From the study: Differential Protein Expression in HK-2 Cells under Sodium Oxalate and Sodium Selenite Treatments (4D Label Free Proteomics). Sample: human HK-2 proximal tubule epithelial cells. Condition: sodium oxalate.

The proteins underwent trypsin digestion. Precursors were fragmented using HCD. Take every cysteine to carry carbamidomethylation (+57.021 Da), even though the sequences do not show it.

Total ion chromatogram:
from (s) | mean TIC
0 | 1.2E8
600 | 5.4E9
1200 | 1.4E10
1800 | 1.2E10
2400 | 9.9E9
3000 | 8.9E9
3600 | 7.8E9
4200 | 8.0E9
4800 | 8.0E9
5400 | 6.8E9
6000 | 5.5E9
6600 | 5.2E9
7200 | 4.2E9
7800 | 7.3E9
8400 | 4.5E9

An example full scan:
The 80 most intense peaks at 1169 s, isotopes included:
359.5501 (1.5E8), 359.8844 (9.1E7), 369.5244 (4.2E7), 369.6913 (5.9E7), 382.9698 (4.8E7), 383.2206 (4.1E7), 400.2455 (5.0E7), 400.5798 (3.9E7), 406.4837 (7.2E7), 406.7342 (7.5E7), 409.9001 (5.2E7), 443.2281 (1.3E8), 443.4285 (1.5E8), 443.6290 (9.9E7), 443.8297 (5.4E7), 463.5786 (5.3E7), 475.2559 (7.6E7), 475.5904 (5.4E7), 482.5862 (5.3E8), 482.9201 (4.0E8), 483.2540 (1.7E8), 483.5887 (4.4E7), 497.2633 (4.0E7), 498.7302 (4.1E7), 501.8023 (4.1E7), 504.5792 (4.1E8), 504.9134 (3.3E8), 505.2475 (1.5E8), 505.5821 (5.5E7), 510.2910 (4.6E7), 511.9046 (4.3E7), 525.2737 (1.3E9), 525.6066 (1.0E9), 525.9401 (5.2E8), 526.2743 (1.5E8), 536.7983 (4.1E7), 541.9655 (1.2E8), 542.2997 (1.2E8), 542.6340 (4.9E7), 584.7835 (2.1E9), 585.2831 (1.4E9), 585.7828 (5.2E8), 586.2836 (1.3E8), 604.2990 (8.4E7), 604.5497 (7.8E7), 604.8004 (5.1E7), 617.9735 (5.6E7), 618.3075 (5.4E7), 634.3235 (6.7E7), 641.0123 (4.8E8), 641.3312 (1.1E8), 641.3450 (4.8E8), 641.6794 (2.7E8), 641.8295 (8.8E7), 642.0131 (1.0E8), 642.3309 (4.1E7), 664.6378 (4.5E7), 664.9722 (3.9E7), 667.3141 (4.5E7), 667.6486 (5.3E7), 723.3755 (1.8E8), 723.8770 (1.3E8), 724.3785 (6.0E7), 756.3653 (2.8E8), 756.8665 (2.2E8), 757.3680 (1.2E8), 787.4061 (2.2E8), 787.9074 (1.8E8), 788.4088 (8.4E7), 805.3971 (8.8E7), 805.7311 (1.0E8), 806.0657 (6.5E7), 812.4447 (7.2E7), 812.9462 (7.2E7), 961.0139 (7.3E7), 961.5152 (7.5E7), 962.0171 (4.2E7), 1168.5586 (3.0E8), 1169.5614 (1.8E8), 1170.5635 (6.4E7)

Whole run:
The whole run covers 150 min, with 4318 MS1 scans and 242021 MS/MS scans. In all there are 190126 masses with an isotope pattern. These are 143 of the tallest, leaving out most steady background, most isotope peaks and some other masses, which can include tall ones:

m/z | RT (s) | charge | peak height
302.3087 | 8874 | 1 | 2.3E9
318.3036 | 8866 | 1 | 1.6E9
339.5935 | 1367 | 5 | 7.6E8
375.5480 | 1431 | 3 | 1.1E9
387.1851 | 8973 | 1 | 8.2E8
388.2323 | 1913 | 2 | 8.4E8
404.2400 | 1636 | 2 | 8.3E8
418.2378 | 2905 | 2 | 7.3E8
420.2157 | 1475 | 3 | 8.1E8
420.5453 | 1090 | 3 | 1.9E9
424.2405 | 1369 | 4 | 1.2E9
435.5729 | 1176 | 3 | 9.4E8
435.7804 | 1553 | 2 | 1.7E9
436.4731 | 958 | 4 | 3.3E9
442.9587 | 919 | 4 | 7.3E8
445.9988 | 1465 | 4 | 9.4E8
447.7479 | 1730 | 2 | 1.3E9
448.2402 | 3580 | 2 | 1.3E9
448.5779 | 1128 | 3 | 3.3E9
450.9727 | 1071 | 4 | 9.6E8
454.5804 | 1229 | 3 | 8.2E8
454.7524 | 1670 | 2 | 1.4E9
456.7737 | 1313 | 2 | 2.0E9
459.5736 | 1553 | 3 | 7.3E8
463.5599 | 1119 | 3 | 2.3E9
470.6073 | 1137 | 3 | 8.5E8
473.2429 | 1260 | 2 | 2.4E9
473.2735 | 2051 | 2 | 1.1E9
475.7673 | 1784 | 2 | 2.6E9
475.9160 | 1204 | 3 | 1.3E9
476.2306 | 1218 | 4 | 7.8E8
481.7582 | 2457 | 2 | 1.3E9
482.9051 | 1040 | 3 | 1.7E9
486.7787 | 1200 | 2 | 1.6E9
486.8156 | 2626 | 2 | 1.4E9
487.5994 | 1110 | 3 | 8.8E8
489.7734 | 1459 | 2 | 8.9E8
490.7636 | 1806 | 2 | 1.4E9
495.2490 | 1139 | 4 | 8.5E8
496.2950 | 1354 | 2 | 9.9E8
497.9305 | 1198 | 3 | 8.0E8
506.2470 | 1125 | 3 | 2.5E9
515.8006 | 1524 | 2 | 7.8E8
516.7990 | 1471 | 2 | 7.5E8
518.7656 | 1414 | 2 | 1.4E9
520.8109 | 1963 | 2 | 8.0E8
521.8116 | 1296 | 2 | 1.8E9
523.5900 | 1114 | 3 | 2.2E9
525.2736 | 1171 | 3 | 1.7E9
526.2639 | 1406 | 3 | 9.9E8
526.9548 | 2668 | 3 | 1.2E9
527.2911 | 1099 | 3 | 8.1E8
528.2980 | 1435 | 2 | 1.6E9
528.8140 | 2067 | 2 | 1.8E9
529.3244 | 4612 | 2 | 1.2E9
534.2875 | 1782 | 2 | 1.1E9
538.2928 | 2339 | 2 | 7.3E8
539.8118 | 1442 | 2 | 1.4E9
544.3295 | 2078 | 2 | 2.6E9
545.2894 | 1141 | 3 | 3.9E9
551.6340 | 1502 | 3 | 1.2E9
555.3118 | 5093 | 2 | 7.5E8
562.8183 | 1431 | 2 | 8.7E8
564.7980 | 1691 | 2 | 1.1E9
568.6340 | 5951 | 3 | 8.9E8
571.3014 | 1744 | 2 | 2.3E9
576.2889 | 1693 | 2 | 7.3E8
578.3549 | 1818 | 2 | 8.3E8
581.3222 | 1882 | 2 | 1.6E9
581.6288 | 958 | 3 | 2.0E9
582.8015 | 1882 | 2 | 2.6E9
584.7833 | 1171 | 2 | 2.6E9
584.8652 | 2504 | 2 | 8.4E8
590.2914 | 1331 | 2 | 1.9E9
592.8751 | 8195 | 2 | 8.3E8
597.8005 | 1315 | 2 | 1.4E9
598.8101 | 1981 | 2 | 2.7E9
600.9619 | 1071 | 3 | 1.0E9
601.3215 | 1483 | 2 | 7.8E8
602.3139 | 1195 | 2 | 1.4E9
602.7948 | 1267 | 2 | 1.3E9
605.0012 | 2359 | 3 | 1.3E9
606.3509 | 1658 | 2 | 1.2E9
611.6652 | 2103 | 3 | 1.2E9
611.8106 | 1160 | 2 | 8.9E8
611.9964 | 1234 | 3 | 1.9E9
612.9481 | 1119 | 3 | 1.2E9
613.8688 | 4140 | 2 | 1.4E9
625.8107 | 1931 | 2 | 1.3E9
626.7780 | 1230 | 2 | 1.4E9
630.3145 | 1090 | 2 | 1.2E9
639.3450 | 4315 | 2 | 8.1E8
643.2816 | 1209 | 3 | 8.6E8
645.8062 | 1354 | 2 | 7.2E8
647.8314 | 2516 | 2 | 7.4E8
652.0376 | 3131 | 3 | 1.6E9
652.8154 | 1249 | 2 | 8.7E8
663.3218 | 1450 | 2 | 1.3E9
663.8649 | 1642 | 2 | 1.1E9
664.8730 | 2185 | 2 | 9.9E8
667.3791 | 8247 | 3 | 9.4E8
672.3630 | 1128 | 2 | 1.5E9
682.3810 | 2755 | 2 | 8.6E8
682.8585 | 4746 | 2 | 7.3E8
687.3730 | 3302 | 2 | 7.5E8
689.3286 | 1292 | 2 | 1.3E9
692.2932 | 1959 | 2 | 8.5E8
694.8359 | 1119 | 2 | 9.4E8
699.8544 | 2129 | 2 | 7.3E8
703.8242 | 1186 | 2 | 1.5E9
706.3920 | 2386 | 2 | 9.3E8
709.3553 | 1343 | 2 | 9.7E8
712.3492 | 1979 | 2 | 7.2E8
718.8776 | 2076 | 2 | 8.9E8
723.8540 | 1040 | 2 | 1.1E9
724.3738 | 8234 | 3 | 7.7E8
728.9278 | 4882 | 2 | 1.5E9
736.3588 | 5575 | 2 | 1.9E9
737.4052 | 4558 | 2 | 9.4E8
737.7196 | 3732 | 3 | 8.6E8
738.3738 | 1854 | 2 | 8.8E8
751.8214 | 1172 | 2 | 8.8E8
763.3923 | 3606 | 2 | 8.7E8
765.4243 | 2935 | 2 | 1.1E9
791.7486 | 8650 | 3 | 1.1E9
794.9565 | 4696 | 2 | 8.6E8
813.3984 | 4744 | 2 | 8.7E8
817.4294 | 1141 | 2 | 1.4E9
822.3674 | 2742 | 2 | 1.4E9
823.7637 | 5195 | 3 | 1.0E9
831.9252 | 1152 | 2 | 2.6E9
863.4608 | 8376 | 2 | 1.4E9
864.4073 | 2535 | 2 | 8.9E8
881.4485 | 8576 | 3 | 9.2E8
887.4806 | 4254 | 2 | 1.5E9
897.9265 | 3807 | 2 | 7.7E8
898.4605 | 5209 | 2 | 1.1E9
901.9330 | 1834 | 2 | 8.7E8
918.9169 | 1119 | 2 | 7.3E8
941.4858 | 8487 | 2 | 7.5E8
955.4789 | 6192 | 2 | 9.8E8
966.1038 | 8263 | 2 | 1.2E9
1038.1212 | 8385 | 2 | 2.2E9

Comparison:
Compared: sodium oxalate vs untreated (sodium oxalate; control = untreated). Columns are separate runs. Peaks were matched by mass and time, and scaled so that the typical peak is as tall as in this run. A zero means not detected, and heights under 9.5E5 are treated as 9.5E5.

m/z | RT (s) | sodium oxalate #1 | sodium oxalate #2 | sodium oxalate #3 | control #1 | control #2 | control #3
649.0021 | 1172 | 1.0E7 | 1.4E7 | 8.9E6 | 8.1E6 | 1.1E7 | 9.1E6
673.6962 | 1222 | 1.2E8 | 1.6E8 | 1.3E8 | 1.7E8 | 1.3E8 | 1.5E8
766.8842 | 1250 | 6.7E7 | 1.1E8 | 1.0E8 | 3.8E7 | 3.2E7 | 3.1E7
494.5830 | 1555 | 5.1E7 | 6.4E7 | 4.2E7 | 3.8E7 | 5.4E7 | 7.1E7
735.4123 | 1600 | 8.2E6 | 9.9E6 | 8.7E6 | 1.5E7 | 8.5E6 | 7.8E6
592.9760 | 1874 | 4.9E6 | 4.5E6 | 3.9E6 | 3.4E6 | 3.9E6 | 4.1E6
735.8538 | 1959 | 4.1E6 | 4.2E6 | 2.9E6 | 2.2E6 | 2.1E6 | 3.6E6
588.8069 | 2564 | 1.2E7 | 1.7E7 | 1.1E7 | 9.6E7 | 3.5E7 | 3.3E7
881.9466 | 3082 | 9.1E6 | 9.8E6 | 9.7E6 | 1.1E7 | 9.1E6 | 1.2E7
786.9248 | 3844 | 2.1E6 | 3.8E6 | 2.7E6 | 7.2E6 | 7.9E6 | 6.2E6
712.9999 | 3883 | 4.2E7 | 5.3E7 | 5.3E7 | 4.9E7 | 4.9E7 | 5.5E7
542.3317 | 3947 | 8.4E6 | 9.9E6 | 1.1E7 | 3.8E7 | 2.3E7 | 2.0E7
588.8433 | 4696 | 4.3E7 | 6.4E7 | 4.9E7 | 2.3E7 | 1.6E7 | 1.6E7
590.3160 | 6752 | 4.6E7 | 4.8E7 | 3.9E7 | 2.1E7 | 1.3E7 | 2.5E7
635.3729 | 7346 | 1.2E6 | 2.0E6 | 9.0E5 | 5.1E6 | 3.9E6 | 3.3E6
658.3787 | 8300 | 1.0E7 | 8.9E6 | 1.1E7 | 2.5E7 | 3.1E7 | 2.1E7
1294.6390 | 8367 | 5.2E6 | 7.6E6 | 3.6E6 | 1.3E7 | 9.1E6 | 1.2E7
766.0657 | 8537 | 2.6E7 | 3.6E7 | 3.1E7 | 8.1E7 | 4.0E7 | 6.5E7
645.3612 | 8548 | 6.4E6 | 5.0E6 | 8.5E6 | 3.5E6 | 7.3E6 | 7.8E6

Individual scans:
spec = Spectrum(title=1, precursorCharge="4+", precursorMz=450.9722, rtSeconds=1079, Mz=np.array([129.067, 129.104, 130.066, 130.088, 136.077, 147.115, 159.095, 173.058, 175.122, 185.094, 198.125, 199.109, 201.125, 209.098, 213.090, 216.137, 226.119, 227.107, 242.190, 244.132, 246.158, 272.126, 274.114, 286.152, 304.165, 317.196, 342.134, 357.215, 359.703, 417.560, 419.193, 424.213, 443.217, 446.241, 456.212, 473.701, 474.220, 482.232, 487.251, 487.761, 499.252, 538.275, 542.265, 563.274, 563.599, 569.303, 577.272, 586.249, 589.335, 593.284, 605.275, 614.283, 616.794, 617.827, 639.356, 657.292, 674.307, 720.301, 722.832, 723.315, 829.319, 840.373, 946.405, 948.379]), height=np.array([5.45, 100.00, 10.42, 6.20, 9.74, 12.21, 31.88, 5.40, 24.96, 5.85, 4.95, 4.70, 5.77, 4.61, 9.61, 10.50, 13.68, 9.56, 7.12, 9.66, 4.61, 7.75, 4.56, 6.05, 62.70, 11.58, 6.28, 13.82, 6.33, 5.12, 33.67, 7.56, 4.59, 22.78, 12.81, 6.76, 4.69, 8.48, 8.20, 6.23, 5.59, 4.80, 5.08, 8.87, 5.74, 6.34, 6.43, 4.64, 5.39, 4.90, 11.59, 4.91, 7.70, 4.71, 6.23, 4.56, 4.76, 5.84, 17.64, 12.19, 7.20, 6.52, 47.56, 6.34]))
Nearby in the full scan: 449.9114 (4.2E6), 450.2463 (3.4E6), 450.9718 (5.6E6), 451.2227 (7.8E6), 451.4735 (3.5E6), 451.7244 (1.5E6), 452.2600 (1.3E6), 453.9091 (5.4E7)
Interpreted peaks: 159.10 is Imm-W, 175.12 is y_1, 242.19 is b_2, 286.15 is y_2-H2O, 304.17 is y_2, 342.13 is internal-PED, 357.22 is b_3, 419.19 is y_3, 456.21 is internal-KDPD, 473.70 is y_7 2+, 482.23 is y_12 3+, 563.27 is y_14 3+, 569.30 is b_5, 605.28 is y_4, 616.79 is y_10 2+, 674.31 is y_11 2+, 720.30 is y_5, 722.83 is y_12 2+, 946.41 is y_7
Matches:
- IKDPDASKPEDWDER [99%]

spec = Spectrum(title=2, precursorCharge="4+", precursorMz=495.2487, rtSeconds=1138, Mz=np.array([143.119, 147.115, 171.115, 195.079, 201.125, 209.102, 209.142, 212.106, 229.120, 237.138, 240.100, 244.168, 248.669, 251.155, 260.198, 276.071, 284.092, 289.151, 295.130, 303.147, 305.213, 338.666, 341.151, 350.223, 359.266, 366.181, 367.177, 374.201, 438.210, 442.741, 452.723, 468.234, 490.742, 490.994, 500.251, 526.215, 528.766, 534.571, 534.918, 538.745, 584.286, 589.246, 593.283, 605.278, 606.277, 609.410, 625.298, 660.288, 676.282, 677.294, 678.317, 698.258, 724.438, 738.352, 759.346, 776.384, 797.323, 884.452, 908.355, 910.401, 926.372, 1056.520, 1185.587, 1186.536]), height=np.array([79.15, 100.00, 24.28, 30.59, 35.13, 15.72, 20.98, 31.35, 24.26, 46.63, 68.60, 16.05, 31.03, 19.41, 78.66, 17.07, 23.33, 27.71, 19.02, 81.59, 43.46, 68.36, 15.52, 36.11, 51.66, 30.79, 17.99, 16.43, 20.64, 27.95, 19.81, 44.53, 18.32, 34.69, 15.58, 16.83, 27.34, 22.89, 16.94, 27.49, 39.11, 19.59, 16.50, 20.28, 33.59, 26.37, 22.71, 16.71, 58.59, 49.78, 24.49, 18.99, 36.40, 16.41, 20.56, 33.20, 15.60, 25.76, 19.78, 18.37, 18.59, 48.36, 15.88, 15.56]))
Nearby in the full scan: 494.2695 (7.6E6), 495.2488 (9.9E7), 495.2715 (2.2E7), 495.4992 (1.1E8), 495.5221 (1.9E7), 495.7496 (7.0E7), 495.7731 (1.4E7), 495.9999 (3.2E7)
Interpreted peaks: 143.12 is internal-AV-CO, 147.12 is y_1, 171.12 is internal-AV, 201.13 is internal-VE-CO, 209.10 is internal-HA, 209.14 is internal-HV-CO, 229.12 is internal-VE, 237.14 is internal-HV, 240.10 is b_2-NH3, 248.67 is y_4 2+, 260.20 is y_2, 303.15 is b_5-H2O 2+, 305.21 is y_5 2+, 338.67 is b_6-H2O 2+, 341.15 is b_3-NH3, 350.22 is internal-IHV, 359.27 is y_3, 366.18 is internal-DIH, 367.18 is internal-TQH, 438.21 is internal-TQHA, 442.74 is y_7 2+, 452.72 is b_8-H2O 2+, 490.74 is parent-H2O 4+, 490.99 is parent-NH3 4+, 500.25 is y_8 2+, 528.77 is y_9 2+, 538.75 is b_10-H2O 2+, 584.29 is y_10-H2O 2+, 593.28 is y_10 2+, 605.28 is b_5-H2O, 609.41 is y_5, 676.28 is b_12-H2O 2+, 677.29 is b_6-NH3, 724.44 is y_6, 738.35 is y_13-NH3 2+, 776.38 is b_7-NH3, 1056.52 is y_9
Matches:
- QQTQHAVEGDCDIHVLK [99%]

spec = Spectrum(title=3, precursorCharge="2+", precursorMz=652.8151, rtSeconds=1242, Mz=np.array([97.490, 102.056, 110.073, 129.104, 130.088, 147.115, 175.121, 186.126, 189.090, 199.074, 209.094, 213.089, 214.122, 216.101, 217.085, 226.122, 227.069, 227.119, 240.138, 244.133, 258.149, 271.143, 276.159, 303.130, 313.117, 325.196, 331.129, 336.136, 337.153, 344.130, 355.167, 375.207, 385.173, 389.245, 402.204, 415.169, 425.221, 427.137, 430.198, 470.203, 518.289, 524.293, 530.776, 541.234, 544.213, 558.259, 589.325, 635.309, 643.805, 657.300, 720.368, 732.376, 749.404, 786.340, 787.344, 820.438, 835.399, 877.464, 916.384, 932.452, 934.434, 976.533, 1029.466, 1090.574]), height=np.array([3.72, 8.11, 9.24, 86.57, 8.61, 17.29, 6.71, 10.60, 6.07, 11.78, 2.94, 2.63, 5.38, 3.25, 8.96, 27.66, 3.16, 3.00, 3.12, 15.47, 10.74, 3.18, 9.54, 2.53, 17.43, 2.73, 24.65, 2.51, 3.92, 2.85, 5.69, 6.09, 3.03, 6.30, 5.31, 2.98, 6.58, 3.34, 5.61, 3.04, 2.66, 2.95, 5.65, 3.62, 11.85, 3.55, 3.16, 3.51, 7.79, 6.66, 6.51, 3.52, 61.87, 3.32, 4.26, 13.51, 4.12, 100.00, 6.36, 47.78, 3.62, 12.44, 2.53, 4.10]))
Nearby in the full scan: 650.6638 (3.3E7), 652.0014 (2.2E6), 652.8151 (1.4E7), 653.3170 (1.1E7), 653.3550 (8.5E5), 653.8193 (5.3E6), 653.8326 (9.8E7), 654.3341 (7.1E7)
Interpreted peaks: 102.06 is a_1, 129.10 is y_1-H2O, 130.09 is y_1-NH3, 147.12 is y_1, 217.09 is a_2, 227.07 is b_2-H2O, 258.15 is y_2-H2O, 276.16 is y_2, 344.13 is internal-PDM, 355.17 is b_3-H2O, 385.17 is b_7-H2O 2+, 389.25 is y_3, 415.17 is internal-PDMA, 518.29 is y_4, 530.78 is y_9 2+, 544.21 is internal-PDMAE, 589.33 is y_5, 643.81 is parent-H2O 2+, 657.30 is internal-PDMAEI, 720.37 is y_6, 787.34 is b_7, 835.40 is y_7, 916.38 is b_8, 932.45 is y_8, 1029.47 is b_9
Matches:
- [Acetyl]-SDKPDMAEIEK [99%]

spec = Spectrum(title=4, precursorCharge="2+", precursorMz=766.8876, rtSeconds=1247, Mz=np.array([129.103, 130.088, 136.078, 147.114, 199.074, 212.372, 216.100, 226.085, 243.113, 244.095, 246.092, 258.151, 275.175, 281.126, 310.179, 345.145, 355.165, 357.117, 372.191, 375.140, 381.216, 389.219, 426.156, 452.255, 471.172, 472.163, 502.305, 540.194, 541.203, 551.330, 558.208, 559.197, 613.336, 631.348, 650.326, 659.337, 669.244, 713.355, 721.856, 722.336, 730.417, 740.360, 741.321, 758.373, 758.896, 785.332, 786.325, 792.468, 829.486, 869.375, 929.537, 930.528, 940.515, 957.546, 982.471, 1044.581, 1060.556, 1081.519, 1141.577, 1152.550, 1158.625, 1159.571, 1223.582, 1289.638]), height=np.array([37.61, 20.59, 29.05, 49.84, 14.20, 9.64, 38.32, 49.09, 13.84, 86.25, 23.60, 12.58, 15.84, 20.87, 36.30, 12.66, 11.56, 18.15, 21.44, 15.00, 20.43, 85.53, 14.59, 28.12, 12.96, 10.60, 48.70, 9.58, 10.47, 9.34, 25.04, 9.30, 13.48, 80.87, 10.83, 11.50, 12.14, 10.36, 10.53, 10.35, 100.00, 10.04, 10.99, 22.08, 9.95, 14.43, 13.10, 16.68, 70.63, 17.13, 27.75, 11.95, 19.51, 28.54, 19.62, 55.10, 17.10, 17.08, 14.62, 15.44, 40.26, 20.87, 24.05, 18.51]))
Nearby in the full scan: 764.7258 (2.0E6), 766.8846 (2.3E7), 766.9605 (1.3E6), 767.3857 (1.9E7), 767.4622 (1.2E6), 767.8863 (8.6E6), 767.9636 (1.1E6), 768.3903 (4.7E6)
Interpreted peaks: 129.10 is y_1-H2O, 130.09 is y_1-NH3, 136.08 is Imm-Y, 147.11 is y_1, 199.07 is b_2-NH3, 216.10 is b_2, 310.18 is y_2, 345.15 is b_3, 381.22 is y_3, 452.26 is y_4, 659.34 is y_11 2+, 758.37 is parent-NH3 2+, 792.47 is y_7, 929.54 is y_8, 1081.52 is b_9, 1152.55 is b_10
Matches:
- TNEQMHQLVAAYK [90%]

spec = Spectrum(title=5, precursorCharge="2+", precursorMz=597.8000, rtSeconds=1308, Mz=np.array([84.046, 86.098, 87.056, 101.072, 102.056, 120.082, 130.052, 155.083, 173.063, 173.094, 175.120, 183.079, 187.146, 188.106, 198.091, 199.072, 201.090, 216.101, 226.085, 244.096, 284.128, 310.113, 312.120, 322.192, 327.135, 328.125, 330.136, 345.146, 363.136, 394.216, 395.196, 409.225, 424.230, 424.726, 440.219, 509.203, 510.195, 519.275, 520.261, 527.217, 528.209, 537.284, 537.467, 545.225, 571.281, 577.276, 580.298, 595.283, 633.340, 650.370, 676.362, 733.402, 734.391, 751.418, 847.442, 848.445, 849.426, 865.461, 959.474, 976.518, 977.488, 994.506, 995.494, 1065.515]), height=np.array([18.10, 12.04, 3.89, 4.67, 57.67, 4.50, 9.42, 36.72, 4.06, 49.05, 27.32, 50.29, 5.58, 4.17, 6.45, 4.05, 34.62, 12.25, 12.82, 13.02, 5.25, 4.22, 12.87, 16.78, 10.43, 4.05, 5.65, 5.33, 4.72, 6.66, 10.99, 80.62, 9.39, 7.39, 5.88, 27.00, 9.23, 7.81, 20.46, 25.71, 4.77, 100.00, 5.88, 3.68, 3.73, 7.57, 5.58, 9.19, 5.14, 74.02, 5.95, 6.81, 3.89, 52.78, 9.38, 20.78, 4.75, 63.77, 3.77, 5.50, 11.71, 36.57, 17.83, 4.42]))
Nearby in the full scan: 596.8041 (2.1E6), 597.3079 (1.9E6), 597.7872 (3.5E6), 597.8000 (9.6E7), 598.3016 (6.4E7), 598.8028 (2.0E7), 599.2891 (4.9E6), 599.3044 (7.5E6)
Interpreted peaks: 84.05 is Imm-E-H2O, 86.10 is Imm-L/I, 87.06 is Imm-N, 101.07 is Imm-Q, 102.06 is a_1, 120.08 is Imm-F, 173.09 is a_2, 175.12 is y_1, 183.08 is b_2-H2O, 188.11 is internal-NT-CO, 198.09 is internal-NT-H2O, 201.09 is b_2, 216.10 is internal-NT, 226.09 is internal-EN-H2O, 244.10 is internal-EN, 312.12 is b_3-H2O, 322.19 is y_2, 327.14 is internal-ENT-H2O, 330.14 is b_3, 345.15 is internal-ENT, 409.23 is y_3, 424.23 is y_7-H2O 2+, 424.73 is y_7-NH3 2+, 519.28 is y_4-H2O, 520.26 is y_4-NH3, 527.22 is b_5-H2O, 528.21 is b_5-NH3, 537.28 is y_4, 545.23 is b_5, 633.34 is y_5-NH3, 650.37 is y_5, 733.40 is y_6-H2O, 734.39 is y_6-NH3, 751.42 is y_6, 847.44 is y_7-H2O, 848.45 is y_7-NH3, 865.46 is y_7, 977.49 is y_8-NH3, 994.51 is y_8
Matches:
- EAENTLQSFR [99%]

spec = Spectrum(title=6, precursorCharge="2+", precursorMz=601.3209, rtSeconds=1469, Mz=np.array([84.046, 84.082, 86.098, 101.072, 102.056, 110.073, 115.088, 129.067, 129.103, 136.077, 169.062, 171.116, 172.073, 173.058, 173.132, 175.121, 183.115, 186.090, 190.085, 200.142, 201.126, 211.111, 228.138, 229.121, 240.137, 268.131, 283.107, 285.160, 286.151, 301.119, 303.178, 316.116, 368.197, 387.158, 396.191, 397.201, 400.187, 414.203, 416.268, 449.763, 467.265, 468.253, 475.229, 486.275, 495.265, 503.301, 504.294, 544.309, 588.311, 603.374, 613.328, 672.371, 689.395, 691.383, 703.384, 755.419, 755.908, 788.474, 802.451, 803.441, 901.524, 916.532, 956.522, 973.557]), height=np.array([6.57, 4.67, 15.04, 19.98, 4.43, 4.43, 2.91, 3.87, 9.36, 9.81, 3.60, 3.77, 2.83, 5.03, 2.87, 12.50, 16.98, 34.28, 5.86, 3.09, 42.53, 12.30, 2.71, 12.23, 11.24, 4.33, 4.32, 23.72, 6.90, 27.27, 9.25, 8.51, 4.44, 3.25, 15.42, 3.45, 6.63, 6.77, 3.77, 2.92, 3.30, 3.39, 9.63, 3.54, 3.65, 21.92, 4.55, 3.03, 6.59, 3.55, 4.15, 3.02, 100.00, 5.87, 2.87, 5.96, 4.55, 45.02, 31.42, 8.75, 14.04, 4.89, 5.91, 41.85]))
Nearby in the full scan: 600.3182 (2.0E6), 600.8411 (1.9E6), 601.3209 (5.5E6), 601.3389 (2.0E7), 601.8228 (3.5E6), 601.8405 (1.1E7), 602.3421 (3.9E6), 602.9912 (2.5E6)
Interpreted peaks: 84.05 is Imm-E-H2O, 86.10 is Imm-L/I, 101.07 is Imm-Q, 102.06 is Imm-E, 173.06 is b_2, 175.12 is y_1, 283.11 is b_3-H2O, 286.15 is y_2-H2O, 301.12 is b_3, 400.19 is b_4, 475.23 is y_4, 495.27 is b_5-H2O, 588.31 is y_5, 802.45 is y_7, 901.52 is y_8
Matches:
- DGQVITIGNER [99%]

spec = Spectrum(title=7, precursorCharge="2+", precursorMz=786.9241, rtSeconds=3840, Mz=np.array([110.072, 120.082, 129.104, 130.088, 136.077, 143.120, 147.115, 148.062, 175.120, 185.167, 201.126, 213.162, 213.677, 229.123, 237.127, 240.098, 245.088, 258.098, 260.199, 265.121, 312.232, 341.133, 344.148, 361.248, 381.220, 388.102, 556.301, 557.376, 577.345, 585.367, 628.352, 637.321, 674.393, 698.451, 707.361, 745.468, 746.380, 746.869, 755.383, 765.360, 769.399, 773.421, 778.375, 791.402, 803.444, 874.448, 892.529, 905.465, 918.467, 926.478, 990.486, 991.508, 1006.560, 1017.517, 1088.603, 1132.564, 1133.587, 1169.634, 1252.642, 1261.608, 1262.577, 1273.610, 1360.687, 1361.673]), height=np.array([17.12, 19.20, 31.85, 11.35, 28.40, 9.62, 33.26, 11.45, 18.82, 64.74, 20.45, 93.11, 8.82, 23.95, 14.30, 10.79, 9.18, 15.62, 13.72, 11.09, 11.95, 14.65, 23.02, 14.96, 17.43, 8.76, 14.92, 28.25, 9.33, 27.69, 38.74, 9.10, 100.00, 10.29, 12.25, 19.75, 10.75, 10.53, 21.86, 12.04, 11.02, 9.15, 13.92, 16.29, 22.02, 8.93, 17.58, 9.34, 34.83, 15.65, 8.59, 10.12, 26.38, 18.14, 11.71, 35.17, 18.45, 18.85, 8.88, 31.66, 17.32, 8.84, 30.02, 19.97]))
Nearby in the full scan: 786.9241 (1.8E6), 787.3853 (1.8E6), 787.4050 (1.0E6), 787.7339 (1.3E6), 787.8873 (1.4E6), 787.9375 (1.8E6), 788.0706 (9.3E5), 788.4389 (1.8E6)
Interpreted peaks: 120.08 is Imm-F, 129.10 is y_1-H2O, 130.09 is y_1-NH3, 147.12 is y_1, 185.17 is a_2, 201.13 is internal-VE-CO, 213.16 is b_2, 229.12 is internal-VE, 312.23 is b_3, 344.15 is internal-VED, 381.22 is y_3, 556.30 is b_5, 577.35 is y_5, 674.39 is y_6, 803.44 is y_7, 918.47 is y_8, 1017.52 is y_9, 1132.56 is y_10, 1261.61 is y_11, 1360.69 is y_12
Matches:
- IVVEDVDEPPVFSK [99%]

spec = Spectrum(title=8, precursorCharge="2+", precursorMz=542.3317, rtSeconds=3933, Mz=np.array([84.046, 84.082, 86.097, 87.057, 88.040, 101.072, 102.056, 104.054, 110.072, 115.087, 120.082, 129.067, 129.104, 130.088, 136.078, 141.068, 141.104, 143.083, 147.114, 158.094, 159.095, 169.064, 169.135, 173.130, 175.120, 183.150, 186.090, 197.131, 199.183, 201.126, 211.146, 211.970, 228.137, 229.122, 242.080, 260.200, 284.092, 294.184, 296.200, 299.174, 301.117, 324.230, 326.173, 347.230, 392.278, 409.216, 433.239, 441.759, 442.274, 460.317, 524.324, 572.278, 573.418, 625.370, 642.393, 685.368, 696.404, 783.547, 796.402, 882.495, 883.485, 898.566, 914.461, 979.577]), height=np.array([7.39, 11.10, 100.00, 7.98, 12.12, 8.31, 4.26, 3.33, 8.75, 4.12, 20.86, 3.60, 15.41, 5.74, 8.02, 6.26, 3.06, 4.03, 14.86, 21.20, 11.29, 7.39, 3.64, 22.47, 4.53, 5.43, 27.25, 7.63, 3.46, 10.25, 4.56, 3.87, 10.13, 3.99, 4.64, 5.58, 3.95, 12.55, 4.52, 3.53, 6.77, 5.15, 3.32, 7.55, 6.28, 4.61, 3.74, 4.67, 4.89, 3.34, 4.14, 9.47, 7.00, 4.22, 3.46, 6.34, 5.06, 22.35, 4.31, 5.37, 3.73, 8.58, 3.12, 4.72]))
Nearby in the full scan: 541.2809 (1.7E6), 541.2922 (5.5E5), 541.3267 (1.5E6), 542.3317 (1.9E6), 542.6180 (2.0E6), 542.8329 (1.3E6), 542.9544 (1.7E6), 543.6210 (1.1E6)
Interpreted peaks: 84.08 is Imm-K-NH3, 86.10 is Imm-L/I, 87.06 is a_1, 88.04 is Imm-D, 129.10 is y_1-H2O, 130.09 is y_1-NH3, 147.11 is y_1, 158.09 is a_2, 169.06 is b_2-NH3, 173.13 is internal-IS-CO, 183.15 is internal-PI-CO, 186.09 is b_2, 201.13 is internal-IS, 211.15 is internal-PI, 260.20 is y_2, 284.09 is b_3-NH3, 301.12 is b_3, 324.23 is internal-PIL, 326.17 is internal-DPI, 347.23 is y_3, 392.28 is y_7 2+, 460.32 is y_4, 783.55 is y_7, 898.57 is y_8
Matches:
- NADPILISLK [99%]

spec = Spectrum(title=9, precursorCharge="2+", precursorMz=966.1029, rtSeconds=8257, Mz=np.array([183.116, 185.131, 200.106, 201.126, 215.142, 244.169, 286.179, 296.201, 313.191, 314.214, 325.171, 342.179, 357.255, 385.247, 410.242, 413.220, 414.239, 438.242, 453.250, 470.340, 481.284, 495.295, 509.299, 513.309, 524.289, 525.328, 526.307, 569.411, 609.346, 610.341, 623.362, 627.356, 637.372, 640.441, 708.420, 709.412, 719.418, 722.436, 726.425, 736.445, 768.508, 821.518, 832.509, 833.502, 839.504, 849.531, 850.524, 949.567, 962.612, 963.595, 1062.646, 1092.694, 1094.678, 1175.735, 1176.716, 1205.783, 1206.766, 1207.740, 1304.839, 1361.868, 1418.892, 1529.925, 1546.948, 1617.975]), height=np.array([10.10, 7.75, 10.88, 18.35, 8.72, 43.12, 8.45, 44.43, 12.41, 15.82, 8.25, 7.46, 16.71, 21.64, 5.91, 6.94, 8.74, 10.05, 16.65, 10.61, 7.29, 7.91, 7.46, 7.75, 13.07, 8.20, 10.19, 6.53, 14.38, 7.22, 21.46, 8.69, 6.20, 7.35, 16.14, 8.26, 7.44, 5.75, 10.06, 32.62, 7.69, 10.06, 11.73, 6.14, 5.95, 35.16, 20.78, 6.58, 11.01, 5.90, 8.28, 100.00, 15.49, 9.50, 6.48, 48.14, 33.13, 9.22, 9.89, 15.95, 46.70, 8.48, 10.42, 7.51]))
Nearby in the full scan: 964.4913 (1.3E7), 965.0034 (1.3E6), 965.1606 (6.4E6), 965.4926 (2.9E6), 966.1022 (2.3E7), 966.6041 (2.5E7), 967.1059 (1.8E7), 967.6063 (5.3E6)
Interpreted peaks: 183.12 is b_2-H2O, 185.13 is internal-IA, 200.11 is internal-AQ, 201.13 is b_2, 215.14 is internal-TI, 244.17 is y_2, 286.18 is internal-TIA, 296.20 is b_3-H2O, 313.19 is internal-IAQ, 314.21 is b_3, 342.18 is internal-QGGV, 357.26 is y_3, 385.25 is b_4, 414.24 is internal-TIAQ, 453.25 is internal-PNIQ, 470.34 is y_4, 495.30 is b_5-H2O, 513.31 is b_5, 524.29 is internal-PNIQA, 569.41 is y_5, 609.35 is b_7-H2O, 623.36 is internal-PNIQAV, 627.36 is b_7, 640.44 is y_6, 708.42 is b_8-H2O, 726.43 is b_8, 768.51 is y_7, 839.50 is b_9, 1092.69 is y_10, 1205.78 is y_11, 1304.84 is y_12, 1361.87 is y_13, 1418.89 is y_14, 1529.93 is y_15-NH3, 1546.95 is y_15, 1617.98 is y_16
Matches:
- VTIAQGGVLPNIQAVLLPK [99%]

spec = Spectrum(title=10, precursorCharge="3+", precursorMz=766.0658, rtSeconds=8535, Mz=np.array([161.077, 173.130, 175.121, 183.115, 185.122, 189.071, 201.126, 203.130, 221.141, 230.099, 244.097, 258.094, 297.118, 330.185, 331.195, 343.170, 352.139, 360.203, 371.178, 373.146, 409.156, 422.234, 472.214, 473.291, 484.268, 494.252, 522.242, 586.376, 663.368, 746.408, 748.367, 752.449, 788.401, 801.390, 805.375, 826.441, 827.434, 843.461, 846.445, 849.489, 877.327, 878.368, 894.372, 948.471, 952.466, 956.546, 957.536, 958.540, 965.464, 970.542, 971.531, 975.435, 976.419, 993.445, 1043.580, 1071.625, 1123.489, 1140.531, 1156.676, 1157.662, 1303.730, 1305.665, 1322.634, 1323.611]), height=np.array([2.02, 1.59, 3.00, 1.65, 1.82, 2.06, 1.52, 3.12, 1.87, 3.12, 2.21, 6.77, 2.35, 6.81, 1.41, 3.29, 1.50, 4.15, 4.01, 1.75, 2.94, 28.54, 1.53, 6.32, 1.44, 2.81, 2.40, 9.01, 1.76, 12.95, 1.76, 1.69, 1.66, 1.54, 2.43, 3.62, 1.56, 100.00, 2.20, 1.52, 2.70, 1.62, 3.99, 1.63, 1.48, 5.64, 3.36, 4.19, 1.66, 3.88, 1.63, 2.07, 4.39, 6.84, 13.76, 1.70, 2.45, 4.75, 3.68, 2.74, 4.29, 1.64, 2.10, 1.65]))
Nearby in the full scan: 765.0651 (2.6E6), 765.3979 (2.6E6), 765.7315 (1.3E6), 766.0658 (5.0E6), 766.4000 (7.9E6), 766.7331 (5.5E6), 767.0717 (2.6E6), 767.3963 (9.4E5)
Interpreted peaks: 161.08 is a_2, 173.13 is internal-LS-CO, 175.12 is y_1, 183.12 is internal-LS-H2O, 189.07 is b_2, 201.13 is internal-LS, 230.10 is internal-PC-CO, 244.10 is internal-EN, 258.09 is internal-PC, 343.17 is y_3-NH3, 352.14 is b_3, 360.20 is y_3, 371.18 is internal-LPC, 409.16 is b_4, 422.23 is y_7 2+, 473.29 is y_4, 484.27 is internal-LPCI, 494.25 is a_5, 522.24 is b_5, 586.38 is y_5, 746.41 is y_6, 826.44 is y_7-NH3, 843.46 is y_7, 894.37 is b_8, 956.55 is y_8, 975.44 is b_9-H2O, 976.42 is b_9-NH3, 993.45 is b_9, 1043.58 is y_9, 1123.49 is b_10-NH3, 1140.53 is b_10, 1156.68 is y_10, 1303.73 is y_11, 1322.63 is b_12-H2O, 1323.61 is b_12-NH3
Matches:
- GMYGIENEVFLSLPCILNAR [99%]

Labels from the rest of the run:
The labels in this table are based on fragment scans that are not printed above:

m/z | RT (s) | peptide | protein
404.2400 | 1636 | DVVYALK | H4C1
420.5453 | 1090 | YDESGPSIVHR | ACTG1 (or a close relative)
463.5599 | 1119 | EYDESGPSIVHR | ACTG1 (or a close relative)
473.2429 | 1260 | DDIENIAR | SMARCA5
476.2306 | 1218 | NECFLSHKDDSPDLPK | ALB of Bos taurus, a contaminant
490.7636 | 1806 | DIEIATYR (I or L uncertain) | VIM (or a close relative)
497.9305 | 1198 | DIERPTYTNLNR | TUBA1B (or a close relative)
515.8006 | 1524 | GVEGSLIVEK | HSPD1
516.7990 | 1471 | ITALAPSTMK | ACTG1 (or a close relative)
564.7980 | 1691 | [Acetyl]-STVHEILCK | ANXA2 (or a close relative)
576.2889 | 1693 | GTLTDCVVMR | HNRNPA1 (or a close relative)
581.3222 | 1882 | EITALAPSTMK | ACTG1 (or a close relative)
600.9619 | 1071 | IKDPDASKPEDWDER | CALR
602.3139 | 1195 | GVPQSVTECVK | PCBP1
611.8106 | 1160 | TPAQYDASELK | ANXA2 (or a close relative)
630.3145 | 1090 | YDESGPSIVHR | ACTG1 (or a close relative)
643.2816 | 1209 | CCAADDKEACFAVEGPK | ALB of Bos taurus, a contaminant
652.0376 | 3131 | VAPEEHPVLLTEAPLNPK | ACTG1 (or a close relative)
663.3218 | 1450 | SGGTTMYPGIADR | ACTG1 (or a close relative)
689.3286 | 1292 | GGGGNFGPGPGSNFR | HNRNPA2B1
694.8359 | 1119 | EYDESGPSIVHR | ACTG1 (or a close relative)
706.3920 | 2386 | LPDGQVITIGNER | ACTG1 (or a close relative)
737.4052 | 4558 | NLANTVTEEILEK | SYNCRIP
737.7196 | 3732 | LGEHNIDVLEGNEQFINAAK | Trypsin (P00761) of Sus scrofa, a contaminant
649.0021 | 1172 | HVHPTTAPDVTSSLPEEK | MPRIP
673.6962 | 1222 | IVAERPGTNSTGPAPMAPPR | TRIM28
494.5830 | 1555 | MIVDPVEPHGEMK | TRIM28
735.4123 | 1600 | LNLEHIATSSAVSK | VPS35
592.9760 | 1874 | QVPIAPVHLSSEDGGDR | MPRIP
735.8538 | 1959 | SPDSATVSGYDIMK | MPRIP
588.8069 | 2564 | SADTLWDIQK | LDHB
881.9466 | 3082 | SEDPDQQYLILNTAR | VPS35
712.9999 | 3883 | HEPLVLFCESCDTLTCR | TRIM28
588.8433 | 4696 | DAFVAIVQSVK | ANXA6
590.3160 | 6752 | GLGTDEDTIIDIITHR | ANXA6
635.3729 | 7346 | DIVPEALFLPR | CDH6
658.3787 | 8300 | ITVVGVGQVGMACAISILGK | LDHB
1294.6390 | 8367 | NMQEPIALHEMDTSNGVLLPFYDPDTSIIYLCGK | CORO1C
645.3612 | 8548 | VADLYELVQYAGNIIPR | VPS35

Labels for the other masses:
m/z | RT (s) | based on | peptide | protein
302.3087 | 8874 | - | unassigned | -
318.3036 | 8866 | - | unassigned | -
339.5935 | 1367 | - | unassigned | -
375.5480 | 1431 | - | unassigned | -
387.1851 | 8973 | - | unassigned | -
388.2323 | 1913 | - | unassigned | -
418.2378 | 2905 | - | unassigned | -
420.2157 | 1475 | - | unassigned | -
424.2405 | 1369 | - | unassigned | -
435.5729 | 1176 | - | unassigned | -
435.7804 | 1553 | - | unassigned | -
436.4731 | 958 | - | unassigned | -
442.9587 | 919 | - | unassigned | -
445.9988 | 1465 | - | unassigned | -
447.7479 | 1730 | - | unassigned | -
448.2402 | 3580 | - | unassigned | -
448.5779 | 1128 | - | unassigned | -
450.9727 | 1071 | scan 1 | IKDPDASKPEDWDER | CALR
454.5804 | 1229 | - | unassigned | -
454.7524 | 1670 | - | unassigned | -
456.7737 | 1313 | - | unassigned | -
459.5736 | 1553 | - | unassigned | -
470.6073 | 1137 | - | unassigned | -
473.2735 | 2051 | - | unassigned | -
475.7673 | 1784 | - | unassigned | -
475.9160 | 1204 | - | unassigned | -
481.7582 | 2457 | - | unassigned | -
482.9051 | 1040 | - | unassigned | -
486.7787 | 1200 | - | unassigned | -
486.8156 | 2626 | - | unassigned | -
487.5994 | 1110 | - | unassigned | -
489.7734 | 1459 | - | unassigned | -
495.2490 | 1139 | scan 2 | QQTQHAVEGDCDIHVLK | AHSG of Bos taurus, a contaminant
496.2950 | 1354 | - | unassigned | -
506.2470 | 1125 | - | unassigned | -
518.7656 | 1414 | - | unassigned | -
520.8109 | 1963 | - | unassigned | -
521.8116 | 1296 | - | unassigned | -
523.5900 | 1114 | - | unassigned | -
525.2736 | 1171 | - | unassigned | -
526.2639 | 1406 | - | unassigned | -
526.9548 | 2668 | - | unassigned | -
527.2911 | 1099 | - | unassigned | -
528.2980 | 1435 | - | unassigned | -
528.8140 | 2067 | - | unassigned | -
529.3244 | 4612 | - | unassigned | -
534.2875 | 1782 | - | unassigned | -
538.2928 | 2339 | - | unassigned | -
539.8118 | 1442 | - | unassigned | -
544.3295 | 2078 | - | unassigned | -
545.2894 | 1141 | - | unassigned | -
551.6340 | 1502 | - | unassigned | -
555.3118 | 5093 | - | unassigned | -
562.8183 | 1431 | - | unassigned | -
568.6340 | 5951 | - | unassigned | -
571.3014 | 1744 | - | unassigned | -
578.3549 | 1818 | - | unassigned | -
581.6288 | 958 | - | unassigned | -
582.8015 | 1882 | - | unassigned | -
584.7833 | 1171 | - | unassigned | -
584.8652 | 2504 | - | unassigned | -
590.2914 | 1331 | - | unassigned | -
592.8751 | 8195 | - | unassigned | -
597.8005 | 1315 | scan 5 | EAENTLQSFR | VIM
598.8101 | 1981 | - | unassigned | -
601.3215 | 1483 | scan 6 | DGQVITIGNER | ACTG1 (or a close relative)
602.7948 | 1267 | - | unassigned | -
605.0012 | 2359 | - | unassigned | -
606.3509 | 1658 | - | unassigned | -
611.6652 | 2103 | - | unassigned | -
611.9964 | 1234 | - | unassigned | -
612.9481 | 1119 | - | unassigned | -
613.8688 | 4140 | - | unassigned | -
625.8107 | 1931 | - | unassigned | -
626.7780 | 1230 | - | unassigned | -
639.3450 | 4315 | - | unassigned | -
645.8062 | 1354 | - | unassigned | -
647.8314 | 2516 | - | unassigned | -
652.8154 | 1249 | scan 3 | [Acetyl]-SDKPDMAEIEK | TMSB4X
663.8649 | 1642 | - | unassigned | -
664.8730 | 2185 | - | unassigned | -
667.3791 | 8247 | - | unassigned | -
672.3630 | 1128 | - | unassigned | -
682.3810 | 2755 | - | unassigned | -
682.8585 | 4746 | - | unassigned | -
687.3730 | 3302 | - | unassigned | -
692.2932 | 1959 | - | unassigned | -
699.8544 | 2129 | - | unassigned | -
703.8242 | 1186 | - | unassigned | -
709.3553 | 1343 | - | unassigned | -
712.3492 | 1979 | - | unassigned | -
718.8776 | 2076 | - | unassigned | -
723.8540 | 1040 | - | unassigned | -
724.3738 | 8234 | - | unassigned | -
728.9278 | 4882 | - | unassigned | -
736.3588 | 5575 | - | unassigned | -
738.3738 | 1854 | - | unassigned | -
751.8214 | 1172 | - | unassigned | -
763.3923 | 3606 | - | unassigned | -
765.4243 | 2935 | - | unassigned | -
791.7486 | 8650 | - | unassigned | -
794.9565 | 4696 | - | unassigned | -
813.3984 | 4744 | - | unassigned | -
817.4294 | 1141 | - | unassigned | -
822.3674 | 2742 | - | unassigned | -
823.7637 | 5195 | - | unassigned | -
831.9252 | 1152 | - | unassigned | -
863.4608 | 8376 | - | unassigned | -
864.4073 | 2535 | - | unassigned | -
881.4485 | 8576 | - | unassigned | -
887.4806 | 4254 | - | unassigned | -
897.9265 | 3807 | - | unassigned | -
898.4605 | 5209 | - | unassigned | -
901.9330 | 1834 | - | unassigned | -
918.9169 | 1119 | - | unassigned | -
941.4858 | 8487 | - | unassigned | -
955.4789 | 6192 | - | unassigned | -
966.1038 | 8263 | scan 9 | VTIAQGGVLPNIQAVLLPK | H2AX (or a close relative)
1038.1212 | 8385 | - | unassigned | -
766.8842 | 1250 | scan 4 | TNEQMHQLVAAYK | ANXA6
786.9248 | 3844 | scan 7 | IVVEDVDEPPVFSK | CDH6
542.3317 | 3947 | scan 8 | NADPILISLK | CORO1C
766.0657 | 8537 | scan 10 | GMYGIENEVFLSLPCILNAR | LDHB

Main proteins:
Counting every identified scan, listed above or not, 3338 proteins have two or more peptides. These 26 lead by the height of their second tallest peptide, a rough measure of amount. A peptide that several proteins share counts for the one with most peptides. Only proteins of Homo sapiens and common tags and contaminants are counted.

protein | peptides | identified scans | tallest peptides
Actin, cytoplasmic 2 (ACTG1, P63261) | 95 | 627 | 2.3E9 1.9E9 1.6E9
Vimentin (VIM, P08670) | 81 | 216 | 1.4E9 1.4E9 6.3E8
Annexin A2 (ANXA2, P07355) | 64 | 129 | 1.1E9 8.9E8 4.2E8
Histone H4 (H4C1, P62805) | 16 | 31 | 3.0E9 8.3E8 8.7E7
Albumin (ALB, P02769, Bos taurus), a common contaminant | 125 | 360 | 8.6E8 7.8E8 7.2E8
Tubulin alpha-1B chain (TUBA1B, P68363) (or a close relative) | 74 | 167 | 8.0E8 5.9E8 4.3E8
Glyceraldehyde-3-phosphate dehydrogenase (GAPDH, P04406) | 56 | 171 | 5.7E8 5.3E8 5.2E8
Heterogeneous nuclear ribonucleoprotein A1 (HNRNPA1, P09651) | 43 | 110 | 7.3E8 5.0E8 2.7E8
Trypsin (P00761, Sus scrofa), a common contaminant | 23 | 101 | 8.6E8 4.8E8 1.3E8
Heterogeneous nuclear ribonucleoproteins C1/C2 (HNRNPC, P07910) | 32 | 69 | 5.3E8 4.8E8 3.4E8
60 kDa heat shock protein, mitochondrial (HSPD1, P10809) | 97 | 436 | 7.8E8 4.7E8 4.4E8
Nucleophosmin (NPM1, P06748) | 26 | 86 | 5.4E8 4.6E8 2.8E8
Tubulin beta chain (TUBB, P07437) | 74 | 161 | 4.6E8 4.4E8 2.5E8
Ubiquitin-ribosomal protein eS31 fusion protein (RPS27A, P62979) | 16 | 43 | 4.2E8 4.0E8 1.7E8
Alpha-2-HS-glycoprotein (AHSG, P12763, Bos taurus), a common contaminant | 27 | 61 | 8.5E8 3.4E8 2.9E8
Heterogeneous nuclear ribonucleoproteins A2/B1 (HNRNPA2B1, P22626) | 30 | 63 | 1.3E9 3.3E8 3.0E8
Endoplasmic reticulum chaperone BiP (HSPA5, P11021) | 73 | 211 | 3.4E8 3.2E8 2.7E8
Heat shock cognate 71 kDa protein (HSPA8, P11142) | 58 | 112 | 4.9E8 3.2E8 2.6E8
Alpha-enolase (ENO1, P06733) | 46 | 86 | 3.4E8 3.2E8 2.8E8
Calreticulin (CALR, P27797) | 39 | 114 | 1.0E9 3.0E8 2.7E8
Superoxide dismutase [Mn], mitochondrial (SOD2, P04179) | 36 | 91 | 5.2E8 3.0E8 1.5E8
10 kDa heat shock protein, mitochondrial (HSPE1, P61604) | 21 | 47 | 4.5E8 3.0E8 2.6E8
14-3-3 protein zeta/delta (YWHAZ, P63104) | 21 | 52 | 4.2E8 2.8E8 2.2E8
Pyruvate kinase PKM (PKM, P14618) | 74 | 184 | 5.1E8 2.6E8 2.5E8
Heterogeneous nuclear ribonucleoprotein U (HNRNPU, Q00839) | 60 | 117 | 2.6E8 2.6E8 2.2E8
Neuroblast differentiation-associated protein AHNAK (AHNAK, Q09666) | 300 | 491 | 3.7E8 2.5E8 2.0E8

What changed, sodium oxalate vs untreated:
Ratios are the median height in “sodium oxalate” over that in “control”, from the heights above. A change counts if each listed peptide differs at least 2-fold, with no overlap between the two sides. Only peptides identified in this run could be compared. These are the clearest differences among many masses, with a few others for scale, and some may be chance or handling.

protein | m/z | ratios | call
Annexin A6 (ANXA6, P08133) | 766.8842, 590.3160, 588.8433 | 3.1, 2.2, 3.1 | up in sodium oxalate
Myosin phosphatase Rho-interacting protein (MPRIP, Q6WCQ1) | 649.0021, 592.9760, 735.8538 | 1.1, 1.2, 1.9 | no clear difference
Transcription intermediary factor 1-beta (TRIM28, Q13263) | 673.6962, 494.5830, 712.9999 | 0.87, 0.94, 1.1 | no clear difference
Vacuolar protein sorting-associated protein 35 (VPS35, Q96QK1) | 881.9466, 735.4123, 645.3612 | 0.88, 1, 0.88 | no clear difference
Coronin-1C (CORO1C, Q9ULV4) | 542.3317, 1294.6390 | 0.43, 0.43 | down in sodium oxalate
L-lactate dehydrogenase B chain (LDHB, P07195) | 766.0657, 588.8069, 658.3787 | 0.48, 0.34, 0.4 | down in sodium oxalate
Cadherin-6 (CDH6, P55285) | 786.9248, 635.3729 | 0.38, 0.31 | down in sodium oxalate